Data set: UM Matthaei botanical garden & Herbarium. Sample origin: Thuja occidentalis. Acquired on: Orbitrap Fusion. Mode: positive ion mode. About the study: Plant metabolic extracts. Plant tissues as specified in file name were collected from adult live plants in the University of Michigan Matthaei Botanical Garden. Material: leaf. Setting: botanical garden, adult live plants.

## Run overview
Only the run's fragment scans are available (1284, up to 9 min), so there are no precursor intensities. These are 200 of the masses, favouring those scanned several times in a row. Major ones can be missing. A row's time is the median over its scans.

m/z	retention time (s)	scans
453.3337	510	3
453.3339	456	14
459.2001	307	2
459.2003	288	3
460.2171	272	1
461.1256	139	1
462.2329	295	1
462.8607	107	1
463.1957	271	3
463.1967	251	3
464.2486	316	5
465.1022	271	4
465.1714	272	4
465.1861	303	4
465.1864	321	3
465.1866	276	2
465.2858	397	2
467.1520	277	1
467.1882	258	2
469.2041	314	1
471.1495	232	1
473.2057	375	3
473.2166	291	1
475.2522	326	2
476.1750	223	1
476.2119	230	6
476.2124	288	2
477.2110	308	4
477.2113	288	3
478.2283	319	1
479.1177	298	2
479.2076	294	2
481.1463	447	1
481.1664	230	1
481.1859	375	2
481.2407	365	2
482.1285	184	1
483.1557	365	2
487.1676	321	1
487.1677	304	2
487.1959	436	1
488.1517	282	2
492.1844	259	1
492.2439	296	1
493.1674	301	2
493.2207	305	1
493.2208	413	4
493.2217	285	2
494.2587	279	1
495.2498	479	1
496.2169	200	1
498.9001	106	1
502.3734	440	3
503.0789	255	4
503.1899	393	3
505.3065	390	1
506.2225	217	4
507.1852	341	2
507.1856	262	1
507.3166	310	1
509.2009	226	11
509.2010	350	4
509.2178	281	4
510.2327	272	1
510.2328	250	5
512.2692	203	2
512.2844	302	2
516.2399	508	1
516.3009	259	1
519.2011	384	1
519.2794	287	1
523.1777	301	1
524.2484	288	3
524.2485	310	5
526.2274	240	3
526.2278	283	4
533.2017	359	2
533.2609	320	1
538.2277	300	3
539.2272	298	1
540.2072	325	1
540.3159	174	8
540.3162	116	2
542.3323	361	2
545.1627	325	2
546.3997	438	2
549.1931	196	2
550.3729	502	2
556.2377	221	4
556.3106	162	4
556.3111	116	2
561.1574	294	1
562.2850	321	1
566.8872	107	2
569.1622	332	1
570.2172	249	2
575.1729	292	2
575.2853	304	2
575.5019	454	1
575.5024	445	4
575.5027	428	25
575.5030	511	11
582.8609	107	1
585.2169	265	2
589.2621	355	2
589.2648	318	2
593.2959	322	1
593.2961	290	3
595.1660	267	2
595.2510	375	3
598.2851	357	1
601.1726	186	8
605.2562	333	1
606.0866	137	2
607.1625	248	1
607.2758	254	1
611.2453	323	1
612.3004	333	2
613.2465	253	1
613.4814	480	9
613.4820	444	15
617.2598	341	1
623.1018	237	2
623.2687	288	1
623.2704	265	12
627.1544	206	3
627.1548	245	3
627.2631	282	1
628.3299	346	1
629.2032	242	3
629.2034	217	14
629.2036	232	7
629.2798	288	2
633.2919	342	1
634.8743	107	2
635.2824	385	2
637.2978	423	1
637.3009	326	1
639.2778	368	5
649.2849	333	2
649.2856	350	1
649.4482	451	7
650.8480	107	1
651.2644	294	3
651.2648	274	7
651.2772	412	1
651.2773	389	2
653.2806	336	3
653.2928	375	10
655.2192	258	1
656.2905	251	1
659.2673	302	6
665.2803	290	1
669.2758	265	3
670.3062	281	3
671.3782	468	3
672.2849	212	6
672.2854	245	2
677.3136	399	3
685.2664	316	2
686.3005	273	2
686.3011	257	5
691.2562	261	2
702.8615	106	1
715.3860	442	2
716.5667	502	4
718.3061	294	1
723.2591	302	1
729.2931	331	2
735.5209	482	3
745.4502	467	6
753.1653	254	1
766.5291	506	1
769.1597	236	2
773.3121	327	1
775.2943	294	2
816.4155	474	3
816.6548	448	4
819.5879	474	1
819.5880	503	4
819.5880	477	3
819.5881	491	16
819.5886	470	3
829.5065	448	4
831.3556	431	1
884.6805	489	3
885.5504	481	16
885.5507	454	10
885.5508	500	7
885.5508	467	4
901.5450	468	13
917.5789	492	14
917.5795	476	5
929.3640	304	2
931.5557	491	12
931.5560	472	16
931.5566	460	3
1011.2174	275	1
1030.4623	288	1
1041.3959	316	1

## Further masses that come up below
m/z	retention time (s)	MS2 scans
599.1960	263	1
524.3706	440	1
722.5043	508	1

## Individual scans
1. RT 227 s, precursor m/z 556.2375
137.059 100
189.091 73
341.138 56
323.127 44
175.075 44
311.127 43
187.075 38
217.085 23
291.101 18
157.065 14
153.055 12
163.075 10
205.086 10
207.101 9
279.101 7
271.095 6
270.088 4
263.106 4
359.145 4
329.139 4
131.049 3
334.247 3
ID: [M+NH4]+ of C26H34O12; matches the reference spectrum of COc1cc(C2OCC(C(O)c3ccc(O)c(OC)c3)C2CO)ccc1OC1OC(CO)C(O)C(O)C1O. Isomers are not excluded. Compound class: Lignans, neolignans and related compounds > Lignan glycosides.
Assigned peaks:
m/z 137.059 C8H9O2+
m/z 153.055 C8H9O3+
m/z 157.065 C11H9O+
m/z 163.075 C10H11O2+
m/z 175.075 C11H11O2+
m/z 187.075 C12H11O2+
m/z 189.091 C12H13O2+
m/z 205.086 C12H13O3+
m/z 207.101 C12H15O3+
m/z 217.085 C13H13O3+
m/z 279.101 C18H15O3+
m/z 291.101 C19H15O3+

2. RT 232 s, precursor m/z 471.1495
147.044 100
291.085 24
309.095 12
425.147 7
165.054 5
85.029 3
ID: Likely O=C(C=Cc1ccc(O)cc1)OCC1OC(O)C(OC2OC(CO)C(O)C(O)C2O)C(O)C1O or a close isomer (C21H28O13, [M+H-H2O]+). Likely class: Cinnamic acids and derivatives.
Assigned peaks:
m/z 147.044 C9H7O2+
m/z 165.054 C9H9O3+
m/z 291.085 C15H15O6+

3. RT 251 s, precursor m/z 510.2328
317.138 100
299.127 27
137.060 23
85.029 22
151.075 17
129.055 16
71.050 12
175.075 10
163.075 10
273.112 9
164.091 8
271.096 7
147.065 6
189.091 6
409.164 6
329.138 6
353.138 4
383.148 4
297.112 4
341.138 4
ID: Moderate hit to Massonianoside B, COc1cc(C2Oc3c(O)cc(CCCO)cc3C2CO)ccc1OC1OC(C)C(O)C(O)C1O; C25H32O10 as [M+NH4]+. The formula is firmer than the structure. Compound class: 2-arylbenzofuran flavonoids.
Assigned peaks:
m/z 71.050 C4H7O+
m/z 85.029 C4H5O2+
m/z 129.055 C6H9O3+
m/z 137.060 C8H9O2+
m/z 147.065 C6H11O4+
m/z 151.075 C9H11O2+
m/z 163.075 C10H11O2+
m/z 164.091 C6H14NO4+
m/z 175.075 C11H11O2+
m/z 189.091 C12H13O2+
m/z 271.096 C16H15O4+
m/z 273.112 C16H17O4+
m/z 299.127 C18H19O4+
m/z 317.138 C18H21O5+

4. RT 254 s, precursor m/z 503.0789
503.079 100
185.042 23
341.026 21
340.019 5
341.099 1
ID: [M+Na]+ of C21H20O13; a weak lead is Myricetin-3-O-galactoside, O=c1c(OC2OC(CO)C(O)C(O)C2O)c(-c2cc(O)c(O)c(O)c2)oc2cc(O)cc(O)c12 or something close to it. Likely class: Flavonoids.
Assigned peaks:
m/z 185.042 C6H10NaO5+
m/z 340.019 C15H9NaO8+•
m/z 341.026 C15H10NaO8+
m/z 503.079 C21H20NaO13+ precursor

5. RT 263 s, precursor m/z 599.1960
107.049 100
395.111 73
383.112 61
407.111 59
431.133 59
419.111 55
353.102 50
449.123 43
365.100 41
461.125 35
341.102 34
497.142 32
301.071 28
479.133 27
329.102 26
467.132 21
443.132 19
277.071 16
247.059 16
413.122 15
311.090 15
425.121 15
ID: Likely Phloretin + C-Hex, C-Hex, O=C(CCc1ccc(O)cc1)c1c(O)c(C2OC(CO)C(O)C(O)C2O)c(O)c(C2OC(CO)C(O)C(O)C2O)c1O (C27H34O15, [M+H]+). Likely class: Linear 1,3-diarylpropanoids.
Assigned peaks:
m/z 107.049 C7H7O+ hydroxybenzyl
m/z 277.071 C14H13O6+
m/z 301.071 C16H13O6+
m/z 311.090 C18H15O5+
m/z 329.102 C18H17O6+
m/z 341.102 C19H17O6+
m/z 419.111 C24H19O7+
m/z 431.133 C22H23O9+
m/z 449.123 C25H21O8+
m/z 467.132 C25H23O9+
m/z 479.133 C26H23O9+
m/z 497.142 C26H25O10+
Structure candidates for C27H34O15 [M+H]+, most likely first:
Phloretin + C-Hex, C-Hex, O=C(CCc1ccc(O)cc1)c1c(O)c(C2OC(CO)C(O)C(O)C2O)c(O)c(C2OC(CO)C(O)C(O)C2O)c1O, p=75%
O=C(CCc1cc(C2OC(CO)C(O)C(O)C2O)c(O)c(C2OC(CO)C(O)C(O)C2O)c1)c1c(O)cc(O)cc1O, p=4%
something else, p=21%

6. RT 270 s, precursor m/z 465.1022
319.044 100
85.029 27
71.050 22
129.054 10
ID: Putatively Myricitrin (C21H20O12, [M+H]+): CC1OC(Oc2c(-c3cc(O)c(O)c(O)c3)oc3cc(O)cc(O)c3c2=O)C(O)C(O)C1O Stereochemistry is not determined. Belongs to Phenylpropanoids and polyketides / Flavonoids.
Assigned peaks:
m/z 71.050 C4H7O+
m/z 85.029 C4H5O2+
m/z 129.054 C6H9O3+
m/z 319.044 C15H11O8+

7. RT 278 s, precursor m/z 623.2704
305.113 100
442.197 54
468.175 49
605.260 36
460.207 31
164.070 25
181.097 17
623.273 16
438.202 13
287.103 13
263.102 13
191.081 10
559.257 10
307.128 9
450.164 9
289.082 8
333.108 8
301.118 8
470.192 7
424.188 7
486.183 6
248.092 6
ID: Likely formula C32H38N4O9 ([M+H]+, ion C32H39N4O9+).
Assigned peaks:
m/z 164.070 C9H10NO2+
m/z 181.097 C9H13N2O2+
m/z 191.081 C10H11N2O2+
m/z 248.092 C13H14NO4+
m/z 263.102 C13H15N2O4+
m/z 287.103 C15H15N2O4+
m/z 289.082 C14H13N2O5+
m/z 301.118 C16H17N2O4+
m/z 305.113 C15H17N2O5+
m/z 307.128 C15H19N2O5+
m/z 333.108 C16H17N2O6+
m/z 424.188 C23H26N3O5+
m/z 438.202 C24H28N3O5+
m/z 442.197 C23H28N3O6+
m/z 460.207 C23H30N3O7+
m/z 468.175 C24H26N3O7+
m/z 470.192 C24H28N3O7+
m/z 559.257 C31H35N4O6+
m/z 605.260 C32H37N4O8+
m/z 623.273 C32H39N4O9+ precursor

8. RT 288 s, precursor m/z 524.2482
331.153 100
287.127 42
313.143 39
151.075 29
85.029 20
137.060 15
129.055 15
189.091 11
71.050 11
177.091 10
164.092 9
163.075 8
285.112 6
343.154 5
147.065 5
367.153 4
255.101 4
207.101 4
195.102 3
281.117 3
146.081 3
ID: Level 3: C26H34O10 | [M+NH4]+ | Icariside E4 or isomer | COc1cc(C2Oc3c(OC)cc(CCCO)cc3C2CO)ccc1OC1OC(C)C(O)C(O)C1O. Compound class: Phenylpropanoids and polyketides > 2-arylbenzofuran flavonoids.
Assigned peaks:
m/z 71.050 C4H7O+
m/z 85.029 C4H5O2+
m/z 129.055 C6H9O3+
m/z 137.060 C8H9O2+
m/z 147.065 C6H11O4+
m/z 151.075 C9H11O2+
m/z 163.075 C10H11O2+
m/z 164.092 C6H14NO4+
m/z 177.091 C11H13O2+
m/z 195.102 C11H15O3+
m/z 207.101 C12H15O3+
m/z 287.127 C17H19O4+
m/z 313.143 C19H21O4+
m/z 331.153 C19H23O5+
m/z 343.154 C20H23O5+

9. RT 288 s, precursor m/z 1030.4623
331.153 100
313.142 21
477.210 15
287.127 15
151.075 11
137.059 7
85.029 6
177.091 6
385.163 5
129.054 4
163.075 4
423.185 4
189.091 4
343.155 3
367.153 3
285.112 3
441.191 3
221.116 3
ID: Comes out with scan 8, and together they fit one molecule, C26H34O10, as [M+NH4]+ there and [2M+NH4]+ here. Likely Icariside E4, COc1cc(C2Oc3c(OC)cc(CCCO)cc3C2CO)ccc1OC1OC(C)C(O)C(O)C1O or a close isomer (C26H34O10, [2M+NH4]+). Likely class: 2-arylbenzofuran flavonoids. Another ion of the same compound would help confirm this.
Assigned peaks:
m/z 85.029 C4H5O2+
m/z 129.054 C6H9O3+
m/z 137.059 C8H9O2+
m/z 151.075 C9H11O2+
m/z 163.075 C10H11O2+
m/z 177.091 C11H13O2+
m/z 287.127 C17H19O4+
m/z 313.142 C19H21O4+
m/z 331.153 C19H23O5+
m/z 385.163 C22H25O6+
m/z 477.210 C35H27NO+•

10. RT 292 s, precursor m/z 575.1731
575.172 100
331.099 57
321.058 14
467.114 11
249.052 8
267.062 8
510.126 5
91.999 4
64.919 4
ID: [M+Na]+ of C26H32O13: benzyl 2-neohesperidosyloxy-6-hydroxybenzoate, CC1OC(OC2C(Oc3cccc(O)c3C(=O)OCc3ccccc3)OC(CO)C(O)C2O)C(O)C(O)C1O, or an isomer much like it. Likely class: Organooxygen compounds.
Assigned peaks:
m/z 249.052 C14H10NaO3+
m/z 267.062 C14H12NaO4+
m/z 321.058 C13H14NaO8+
m/z 331.099 C12H20NaO9+
m/z 575.172 C26H32NaO13+ precursor
Structure candidates for C26H32O13 [M+Na]+, most likely first:
benzyl 2-neohesperidosyloxy-6-hydroxybenzoate, CC1OC(OC2C(Oc3cccc(O)c3C(=O)OCc3ccccc3)OC(CO)C(O)C2O)C(O)C(O)C1O, p=49%
CC1OC(OC2C(O)C(CO)OC(Oc3cccc(O)c3C(=O)OCc3ccccc3)C2O)C(O)C(O)C1O, p=3%
something else, p=48%

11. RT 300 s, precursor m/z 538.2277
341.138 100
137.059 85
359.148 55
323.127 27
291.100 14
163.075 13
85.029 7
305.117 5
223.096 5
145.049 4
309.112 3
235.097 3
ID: [M+NH4]+ of C26H32O11; a weak lead is Matairesinoside, COc1cc(CC2COC(=O)C2Cc2ccc(OC3OC(CO)C(O)C(O)C3O)c(OC)c2)ccc1O or something close to it. Likely class: Lignan glycosides.
Assigned peaks:
m/z 85.029 C4H5O2+
m/z 137.059 C8H9O2+
m/z 163.075 C10H11O2+
m/z 223.096 C12H15O4+
m/z 291.100 C19H15O3+
m/z 341.138 C20H21O5+
m/z 359.148 C20H23O6+

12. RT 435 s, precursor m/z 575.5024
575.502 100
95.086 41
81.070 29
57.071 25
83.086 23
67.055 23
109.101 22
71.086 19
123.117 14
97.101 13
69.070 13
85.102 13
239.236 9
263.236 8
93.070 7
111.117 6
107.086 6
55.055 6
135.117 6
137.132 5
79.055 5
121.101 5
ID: Likely formula C37H68O5 ([M+H-H2O]+, ion C37H67O4+). Likely class: Glycerolipids.
Assigned peaks:
m/z 55.055 C4H7+
m/z 57.071 C4H9+
m/z 67.055 C5H7+
m/z 69.070 C5H9+
m/z 71.086 C5H11+
m/z 79.055 C6H7+
m/z 81.070 C6H9+
m/z 83.086 C6H11+
m/z 85.102 C6H13+
m/z 93.070 C7H9+
m/z 95.086 C7H11+
m/z 97.101 C7H13+
m/z 107.086 C8H11+
m/z 109.101 C8H13+
m/z 111.117 C8H15+
m/z 121.101 C9H13+
m/z 123.117 C9H15+
m/z 135.117 C10H15+
m/z 137.132 C10H17+
m/z 263.236 C18H31O+
m/z 575.502 C37H67O4+ precursor

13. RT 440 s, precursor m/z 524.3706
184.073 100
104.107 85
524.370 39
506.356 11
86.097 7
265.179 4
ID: [M+H]+ of LPC 18:0, C26H54NO7P (rule-based lipid annotation).
Assigned peaks:
m/z 86.097 C5H12N+
m/z 104.107 C5H14NO+
m/z 184.073 C5H15NO4P+
m/z 524.370 C26H55NO7P+ precursor

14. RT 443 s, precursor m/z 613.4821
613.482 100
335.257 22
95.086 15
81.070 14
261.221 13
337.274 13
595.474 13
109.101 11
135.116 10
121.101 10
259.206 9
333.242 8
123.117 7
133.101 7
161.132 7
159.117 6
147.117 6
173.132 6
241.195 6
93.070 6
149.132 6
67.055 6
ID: Likely formula C39H64O5 ([M+H]+, ion C39H65O5+). Likely class: Glycerolipids.
Assigned peaks:
m/z 67.055 C5H7+
m/z 81.070 C6H9+
m/z 93.070 C7H9+
m/z 95.086 C7H11+
m/z 109.101 C8H13+
m/z 121.101 C9H13+
m/z 123.117 C9H15+
m/z 133.101 C10H13+
m/z 135.116 C10H15+
m/z 147.117 C11H15+
m/z 149.132 C11H17+
m/z 159.117 C12H15+
m/z 161.132 C12H17+
m/z 173.132 C13H17+
m/z 241.195 C18H25+
m/z 259.206 C18H27O+
m/z 261.221 C18H29O+
m/z 333.242 C21H33O3+
m/z 335.257 C21H35O3+
m/z 337.274 C21H37O3+
m/z 595.474 C39H63O4+
m/z 613.482 C39H65O5+ precursor

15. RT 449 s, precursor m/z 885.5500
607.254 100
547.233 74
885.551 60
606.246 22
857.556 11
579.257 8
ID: [M+H]+ of C55H72N4O6; a weak lead is Pheophytin-b, C=Cc1c(C)c2cc3nc(c4c5[nH]c(cc6nc(cc1[nH]2)C(C=O)=C6CC)c(C)c5C(=O)C4C(=O)OC)C(CCC(=O)OCC=C(C)CCCC(C)CCCC(C)CCCC(C)C)C3C or something close to it. Likely class: Tetrapyrroles and derivatives.
Assigned peaks:
m/z 547.233 C33H31N4O4+
m/z 606.246 C35H34N4O6+•
m/z 607.254 C35H35N4O6+
m/z 857.556 C54H73N4O5+
m/z 885.551 C55H73N4O6+ precursor

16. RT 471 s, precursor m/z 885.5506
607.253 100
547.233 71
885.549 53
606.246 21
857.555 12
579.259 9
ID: [M+H]+ of C55H72N4O6; a weak lead is Pheophytin-b, C=Cc1c(C)c2cc3nc(c4c5[nH]c(cc6nc(cc1[nH]2)C(C=O)=C6CC)c(C)c5C(=O)C4C(=O)OC)C(CCC(=O)OCC=C(C)CCCC(C)CCCC(C)CCCC(C)C)C3C or something close to it. Likely class: Tetrapyrroles and derivatives.
Assigned peaks:
m/z 547.233 C33H31N4O4+
m/z 579.259 C34H35N4O5+
m/z 606.246 C35H34N4O6+•
m/z 607.253 C35H35N4O6+
m/z 857.555 C54H73N4O5+
m/z 885.549 C55H73N4O6+ precursor

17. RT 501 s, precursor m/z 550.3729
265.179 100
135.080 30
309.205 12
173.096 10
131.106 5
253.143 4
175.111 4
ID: [M+NH4]+ of C31H48O7; best candidate, uncertain: CCCCOCCOCC(O)COc1ccc(C(C)(C)c2ccc(OCC(O)COCCCC)cc2)cc1. Likely class: Benzene and substituted derivatives.
Assigned peaks:
m/z 131.106 C7H15O2+
m/z 135.080 C9H11O+
m/z 173.096 C12H13O+
m/z 253.143 C14H21O4+
m/z 265.179 C16H25O3+
m/z 309.205 C18H29O4+
Structure candidates for C31H48O7 [M+NH4]+, most likely first:
CCCCOCCOCC(O)COc1ccc(C(C)(C)c2ccc(OCC(O)COCCCC)cc2)cc1, p=65%
CC(C)COCCOCC(O)COc1ccc(C(C)(C)c2ccc(OCC(O)COCC(C)C)cc2)cc1 (in silico), p=3%
something else, p=32%

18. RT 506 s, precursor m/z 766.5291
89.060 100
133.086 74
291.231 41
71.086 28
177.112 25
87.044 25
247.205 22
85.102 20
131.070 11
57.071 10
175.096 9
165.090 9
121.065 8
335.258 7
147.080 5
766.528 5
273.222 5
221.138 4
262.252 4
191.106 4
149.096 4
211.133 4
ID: [M+NH4]+ of C39H72O13; a weak lead is CCCCCCCCCc1ccc(OCCOCCOCCOCCOCCOCCOCCOCCOCCOCCOCCOCCO)cc1 or something close to it.
Assigned peaks:
m/z 57.071 C4H9+
m/z 71.086 C5H11+
m/z 85.102 C6H13+
m/z 87.044 C4H7O2+
m/z 89.060 C4H9O2+
m/z 121.065 C8H9O+
m/z 131.070 C6H11O3+
m/z 133.086 C6H13O3+
m/z 147.080 C10H11O+
m/z 165.090 C10H13O2+
m/z 175.096 C8H15O4+
m/z 177.112 C8H17O4+
m/z 191.106 C12H15O2+
m/z 221.138 C10H21O5+
m/z 247.205 C17H27O+
m/z 262.252 C18H32N+
m/z 273.222 C19H29O+
m/z 291.231 C19H31O2+
m/z 335.258 C21H35O3+
m/z 766.528 C39H76NO13+ precursor
Structure candidates for C39H72O13 [M+NH4]+, most likely first:
CCCCCCCCCc1ccc(OCCOCCOCCOCCOCCOCCOCCOCCOCCOCCOCCOCCO)cc1, p=33%
CCCCCCC(C)(C)c1ccc(OCCOCCOCCOCCOCCOCCOCCOCCOCCOCCOCCOCCO)cc1, p=4%
something else, p=63%

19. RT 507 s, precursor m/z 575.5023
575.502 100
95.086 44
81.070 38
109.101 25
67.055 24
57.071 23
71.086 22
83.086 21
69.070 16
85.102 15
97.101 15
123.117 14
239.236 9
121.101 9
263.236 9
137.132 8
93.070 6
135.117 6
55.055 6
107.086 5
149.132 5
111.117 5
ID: Likely formula C37H68O5 ([M+H-H2O]+, ion C37H67O4+). Likely class: Glycerolipids.
Assigned peaks:
m/z 55.055 C4H7+
m/z 57.071 C4H9+
m/z 67.055 C5H7+
m/z 69.070 C5H9+
m/z 71.086 C5H11+
m/z 81.070 C6H9+
m/z 83.086 C6H11+
m/z 85.102 C6H13+
m/z 93.070 C7H9+
m/z 95.086 C7H11+
m/z 97.101 C7H13+
m/z 107.086 C8H11+
m/z 109.101 C8H13+
m/z 111.117 C8H15+
m/z 121.101 C9H13+
m/z 123.117 C9H15+
m/z 135.117 C10H15+
m/z 137.132 C10H17+
m/z 149.132 C11H17+
m/z 239.236 C16H31O+
m/z 263.236 C18H31O+
m/z 575.502 C37H67O4+ precursor

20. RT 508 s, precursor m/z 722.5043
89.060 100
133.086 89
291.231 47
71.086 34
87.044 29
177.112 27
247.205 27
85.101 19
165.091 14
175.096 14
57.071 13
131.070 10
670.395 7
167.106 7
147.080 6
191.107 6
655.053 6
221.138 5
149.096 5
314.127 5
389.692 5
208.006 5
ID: [M+NH4]+ of C37H68O12; a weak lead is CCCCCCCCCc1ccc(OCCOCCOCCOCCOCCOCCOCCOCCOCCOCCOCCO)cc1 or something close to it. Likely class: Phenol ethers.
Assigned peaks:
m/z 57.071 C4H9+
m/z 71.086 C5H11+
m/z 85.101 C6H13+
m/z 87.044 C4H7O2+
m/z 89.060 C4H9O2+
m/z 131.070 C6H11O3+
m/z 133.086 C6H13O3+
m/z 147.080 C10H11O+
m/z 149.096 C10H13O+
m/z 165.091 C10H13O2+
m/z 167.106 C10H15O2+
m/z 175.096 C8H15O4+
m/z 177.112 C8H17O4+
m/z 191.107 C12H15O2+
m/z 221.138 C10H21O5+
m/z 247.205 C17H27O+
m/z 291.231 C19H31O2+
Structure candidates for C37H68O12 [M+NH4]+, most likely first:
CCCCCCCCCc1ccc(OCCOCCOCCOCCOCCOCCOCCOCCOCCOCCOCCO)cc1, p=37%
CCCCCCC(C)(C)c1ccc(OCCOCCOCCOCCOCCOCCOCCOCCOCCOCCOCCO)cc1, p=11%
CCC(C)CCC(CC)c1ccc(OCCOCCOCCOCCOCCOCCOCCOCCOCCOCCOCCO)cc1, p=6%
something else, p=46%

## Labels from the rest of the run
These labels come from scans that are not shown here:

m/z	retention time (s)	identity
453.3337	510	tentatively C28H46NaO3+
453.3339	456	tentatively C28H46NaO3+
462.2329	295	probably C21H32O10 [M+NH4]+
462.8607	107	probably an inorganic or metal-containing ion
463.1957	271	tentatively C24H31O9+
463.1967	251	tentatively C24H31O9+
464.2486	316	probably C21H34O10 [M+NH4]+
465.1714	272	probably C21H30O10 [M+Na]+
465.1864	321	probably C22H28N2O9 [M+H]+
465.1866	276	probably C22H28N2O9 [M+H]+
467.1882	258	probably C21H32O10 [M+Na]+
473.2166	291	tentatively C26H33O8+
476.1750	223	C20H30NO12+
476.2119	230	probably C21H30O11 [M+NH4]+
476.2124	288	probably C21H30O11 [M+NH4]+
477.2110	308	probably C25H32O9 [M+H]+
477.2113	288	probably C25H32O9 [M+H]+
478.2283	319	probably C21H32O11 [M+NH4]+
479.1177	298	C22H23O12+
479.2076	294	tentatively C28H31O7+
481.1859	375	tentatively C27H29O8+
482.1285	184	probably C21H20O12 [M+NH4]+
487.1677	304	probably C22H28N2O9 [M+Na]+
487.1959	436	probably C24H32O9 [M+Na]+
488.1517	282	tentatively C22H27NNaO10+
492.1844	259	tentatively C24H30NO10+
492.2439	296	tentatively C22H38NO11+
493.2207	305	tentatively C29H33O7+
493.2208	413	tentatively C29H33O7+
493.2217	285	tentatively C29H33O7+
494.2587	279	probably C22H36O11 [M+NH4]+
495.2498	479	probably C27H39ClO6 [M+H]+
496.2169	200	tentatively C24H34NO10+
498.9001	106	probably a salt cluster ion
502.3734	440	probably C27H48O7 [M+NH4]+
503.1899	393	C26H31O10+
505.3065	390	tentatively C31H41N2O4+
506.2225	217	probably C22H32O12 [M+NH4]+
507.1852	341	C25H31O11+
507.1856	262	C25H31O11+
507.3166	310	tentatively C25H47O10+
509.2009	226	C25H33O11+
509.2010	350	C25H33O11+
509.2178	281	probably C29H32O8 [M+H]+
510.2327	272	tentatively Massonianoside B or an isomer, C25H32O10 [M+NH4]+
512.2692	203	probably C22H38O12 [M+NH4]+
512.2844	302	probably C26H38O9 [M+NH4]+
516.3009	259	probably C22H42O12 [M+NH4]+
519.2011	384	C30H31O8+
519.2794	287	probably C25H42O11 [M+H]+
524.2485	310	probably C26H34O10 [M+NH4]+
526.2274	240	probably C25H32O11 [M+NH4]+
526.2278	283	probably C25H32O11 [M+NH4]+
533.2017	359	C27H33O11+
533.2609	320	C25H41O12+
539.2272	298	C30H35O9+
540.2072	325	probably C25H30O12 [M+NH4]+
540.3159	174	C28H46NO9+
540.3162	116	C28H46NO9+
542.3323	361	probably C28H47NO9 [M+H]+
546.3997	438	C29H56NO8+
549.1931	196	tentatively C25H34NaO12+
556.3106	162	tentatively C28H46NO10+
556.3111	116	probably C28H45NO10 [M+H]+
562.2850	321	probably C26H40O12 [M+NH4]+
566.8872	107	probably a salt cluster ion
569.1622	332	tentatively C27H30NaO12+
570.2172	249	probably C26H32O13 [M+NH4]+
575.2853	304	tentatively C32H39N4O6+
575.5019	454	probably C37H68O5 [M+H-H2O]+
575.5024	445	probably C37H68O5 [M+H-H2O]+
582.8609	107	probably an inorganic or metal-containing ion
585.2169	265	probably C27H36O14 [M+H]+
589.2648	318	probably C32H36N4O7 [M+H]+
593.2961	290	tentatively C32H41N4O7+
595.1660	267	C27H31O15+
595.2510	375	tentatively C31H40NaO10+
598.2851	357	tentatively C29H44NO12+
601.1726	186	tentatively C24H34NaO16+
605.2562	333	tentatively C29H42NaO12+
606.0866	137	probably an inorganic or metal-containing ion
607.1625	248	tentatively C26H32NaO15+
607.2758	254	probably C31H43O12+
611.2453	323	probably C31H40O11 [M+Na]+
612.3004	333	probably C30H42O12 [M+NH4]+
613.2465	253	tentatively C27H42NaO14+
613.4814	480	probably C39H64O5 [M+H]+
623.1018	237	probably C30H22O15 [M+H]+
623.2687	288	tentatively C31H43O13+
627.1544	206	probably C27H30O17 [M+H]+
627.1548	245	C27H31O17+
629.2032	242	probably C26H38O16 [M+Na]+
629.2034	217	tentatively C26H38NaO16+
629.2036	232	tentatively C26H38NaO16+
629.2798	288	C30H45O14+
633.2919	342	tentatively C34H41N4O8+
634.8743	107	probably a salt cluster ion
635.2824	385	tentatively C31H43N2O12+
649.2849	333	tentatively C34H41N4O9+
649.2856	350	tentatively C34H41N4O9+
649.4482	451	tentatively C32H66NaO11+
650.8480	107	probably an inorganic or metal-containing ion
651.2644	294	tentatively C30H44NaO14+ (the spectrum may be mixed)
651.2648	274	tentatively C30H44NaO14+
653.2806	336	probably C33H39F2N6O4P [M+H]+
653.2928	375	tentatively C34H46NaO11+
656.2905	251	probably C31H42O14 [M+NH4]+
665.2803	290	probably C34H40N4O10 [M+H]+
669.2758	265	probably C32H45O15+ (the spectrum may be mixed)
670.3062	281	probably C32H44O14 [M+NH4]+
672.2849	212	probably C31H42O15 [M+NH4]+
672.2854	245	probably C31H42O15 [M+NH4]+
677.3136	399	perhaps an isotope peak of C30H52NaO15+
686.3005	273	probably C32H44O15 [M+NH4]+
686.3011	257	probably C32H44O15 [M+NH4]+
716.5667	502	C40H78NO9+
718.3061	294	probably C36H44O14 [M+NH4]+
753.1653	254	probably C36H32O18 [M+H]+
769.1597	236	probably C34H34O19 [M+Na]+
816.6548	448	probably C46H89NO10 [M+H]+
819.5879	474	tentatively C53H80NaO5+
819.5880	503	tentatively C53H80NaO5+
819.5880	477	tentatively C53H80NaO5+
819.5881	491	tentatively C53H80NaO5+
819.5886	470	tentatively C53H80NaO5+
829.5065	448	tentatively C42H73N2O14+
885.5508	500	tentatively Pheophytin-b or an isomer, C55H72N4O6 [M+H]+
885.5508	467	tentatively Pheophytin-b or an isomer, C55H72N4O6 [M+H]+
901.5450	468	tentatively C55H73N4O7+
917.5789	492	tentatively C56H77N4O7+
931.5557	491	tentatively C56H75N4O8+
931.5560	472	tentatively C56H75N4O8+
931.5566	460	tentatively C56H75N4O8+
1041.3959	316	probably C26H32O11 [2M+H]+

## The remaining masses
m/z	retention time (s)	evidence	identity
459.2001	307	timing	probably [M+H-H2O]+ of the molecule that gives 477.2110 (C25H32O9)
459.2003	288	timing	probably [M+H-H2O]+ of the molecule that gives 477.2113 (C25H32O9)
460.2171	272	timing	probably [M+NH4]+ of the molecule that gives 465.1714 (C21H30O10)
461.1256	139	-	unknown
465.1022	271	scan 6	putatively Myricitrin or an isomer, C21H20O12 [M+H]+
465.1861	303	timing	probably [M+H]+ of the molecule that gives 487.1677 (C22H28N2O9)
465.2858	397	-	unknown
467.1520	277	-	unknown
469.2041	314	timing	probably [M+Na]+ of the molecule that gives 464.2486 (C21H34O10)
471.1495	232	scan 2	likely O=C(C=Cc1ccc(O)cc1)OCC1OC(O)C(OC2OC(CO)C(O)C(O)C2O)C(O)C1O or an isomer, C21H28O13 [M+H-H2O]+
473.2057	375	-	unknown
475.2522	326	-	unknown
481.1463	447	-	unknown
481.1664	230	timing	probably [M+Na]+ of the molecule that gives 476.2119 (C21H30O11)
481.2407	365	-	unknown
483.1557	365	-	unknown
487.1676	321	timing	probably [M+Na]+ of the molecule that gives 465.1864 (C22H28N2O9)
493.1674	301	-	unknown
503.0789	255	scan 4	tentatively Myricetin-3-O-galactoside or an isomer, C21H20O13 [M+Na]+
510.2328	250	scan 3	tentatively Massonianoside B or an isomer, C25H32O10 [M+NH4]+
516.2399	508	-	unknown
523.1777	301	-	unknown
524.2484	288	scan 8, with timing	probably [M+NH4]+ of the molecule that gives 1030.4623 (likely Icariside E4 or an isomer)
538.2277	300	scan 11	tentatively Matairesinoside or an isomer, C26H32O11 [M+NH4]+
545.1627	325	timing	probably [M+Na]+ of the molecule that gives 540.2072 (C25H30O12)
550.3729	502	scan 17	tentatively CCCCOCCOCC(O)COc1ccc(C(C)(C)c2ccc(OCC(O)COCCCC)cc2)cc1, C31H48O7 [M+NH4]+, usually a lab contaminant
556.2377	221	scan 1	putatively COc1cc(C(O)C2COC(c3ccc(OC4OC(CO)C(O)C(O)C4O)c(OC)c3)C2CO)ccc1O or an isomer, C26H34O12 [M+NH4]+
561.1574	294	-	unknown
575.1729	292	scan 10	benzyl 2-neohesperidosyloxy-6-hydroxybenzoate or an isomer, C26H32O13 [M+Na]+
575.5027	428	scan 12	probably C37H68O5 [M+H-H2O]+
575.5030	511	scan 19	probably C37H68O5 [M+H-H2O]+
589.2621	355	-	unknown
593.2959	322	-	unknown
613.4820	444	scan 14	probably C39H64O5 [M+H]+
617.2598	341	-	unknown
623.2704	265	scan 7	probably C32H38N4O9 [M+H]+
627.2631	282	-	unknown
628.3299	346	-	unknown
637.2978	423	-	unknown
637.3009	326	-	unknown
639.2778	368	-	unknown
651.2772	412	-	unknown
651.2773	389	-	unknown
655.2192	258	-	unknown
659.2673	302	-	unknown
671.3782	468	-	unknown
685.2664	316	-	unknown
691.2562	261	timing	probably [M+Na]+ of the molecule that gives 686.3011 (C32H44O15)
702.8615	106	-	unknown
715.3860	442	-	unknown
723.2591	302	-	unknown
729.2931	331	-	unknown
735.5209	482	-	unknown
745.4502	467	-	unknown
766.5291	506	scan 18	tentatively CCCCCCCCCc1ccc(OCCOCCOCCOCCOCCOCCOCCOCCOCCOCCOCCOCCO)cc1 or an isomer, C39H72O13 [M+NH4]+, usually a lab contaminant
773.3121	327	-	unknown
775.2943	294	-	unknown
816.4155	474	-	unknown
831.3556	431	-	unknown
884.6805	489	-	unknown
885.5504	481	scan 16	tentatively Pheophytin-b or an isomer, C55H72N4O6 [M+H]+
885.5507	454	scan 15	tentatively Pheophytin-b or an isomer, C55H72N4O6 [M+H]+
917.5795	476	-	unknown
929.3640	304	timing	probably [2M+H]+ of the molecule that gives 487.1677 (C22H28N2O9)
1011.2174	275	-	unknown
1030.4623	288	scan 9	likely Icariside E4 or an isomer, C26H34O10 [2M+NH4]+
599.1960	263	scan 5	likely Phloretin + C-Hex, C-Hex, C27H34O15 [M+H]+
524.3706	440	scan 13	LPC 18:0, C26H54NO7P [M+H]+
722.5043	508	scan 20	tentatively CCCCCCCCCc1ccc(OCCOCCOCCOCCOCCOCCOCCOCCOCCOCCOCCO)cc1 or an isomer, C37H68O12 [M+NH4]+, usually a lab contaminant

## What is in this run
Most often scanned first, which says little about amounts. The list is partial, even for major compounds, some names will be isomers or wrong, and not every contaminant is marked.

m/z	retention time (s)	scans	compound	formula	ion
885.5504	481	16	tentatively Pheophytin-b or an isomer	C55H72N4O6	[M+H]+
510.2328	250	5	tentatively Massonianoside B or an isomer	C25H32O10	[M+NH4]+
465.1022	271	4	putatively Myricitrin or an isomer	C21H20O12	[M+H]+
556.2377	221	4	putatively COc1cc(C(O)C2COC(c3ccc(OC4OC(CO)C(O)C(O)C4O)c(OC)c3)C2CO)ccc1O or an isomer	C26H34O12	[M+NH4]+
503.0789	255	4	tentatively Myricetin-3-O-galactoside or an isomer	C21H20O13	[M+Na]+
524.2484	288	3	likely Icariside E4 or an isomer	C26H34O10	probably [M+NH4]+
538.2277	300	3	tentatively Matairesinoside or an isomer	C26H32O11	[M+NH4]+
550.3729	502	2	tentatively CCCCOCCOCC(O)COc1ccc(C(C)(C)c2ccc(OCC(O)COCCCC)cc2)cc1, usually a lab contaminant	C31H48O7	[M+NH4]+
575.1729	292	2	benzyl 2-neohesperidosyloxy-6-hydroxybenzoate or an isomer	C26H32O13	[M+Na]+
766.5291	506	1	tentatively CCCCCCCCCc1ccc(OCCOCCOCCOCCOCCOCCOCCOCCOCCOCCOCCOCCO)cc1 or an isomer, usually a lab contaminant	C39H72O13	[M+NH4]+
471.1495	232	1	likely O=C(C=Cc1ccc(O)cc1)OCC1OC(O)C(OC2OC(CO)C(O)C(O)C2O)C(O)C1O or an isomer	C21H28O13	[M+H-H2O]+
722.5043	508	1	tentatively CCCCCCCCCc1ccc(OCCOCCOCCOCCOCCOCCOCCOCCOCCOCCOCCO)cc1 or an isomer, usually a lab contaminant	C37H68O12	[M+NH4]+
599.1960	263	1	likely Phloretin + C-Hex, C-Hex	C27H34O15	[M+H]+
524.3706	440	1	LPC 18:0	C26H54NO7P	[M+H]+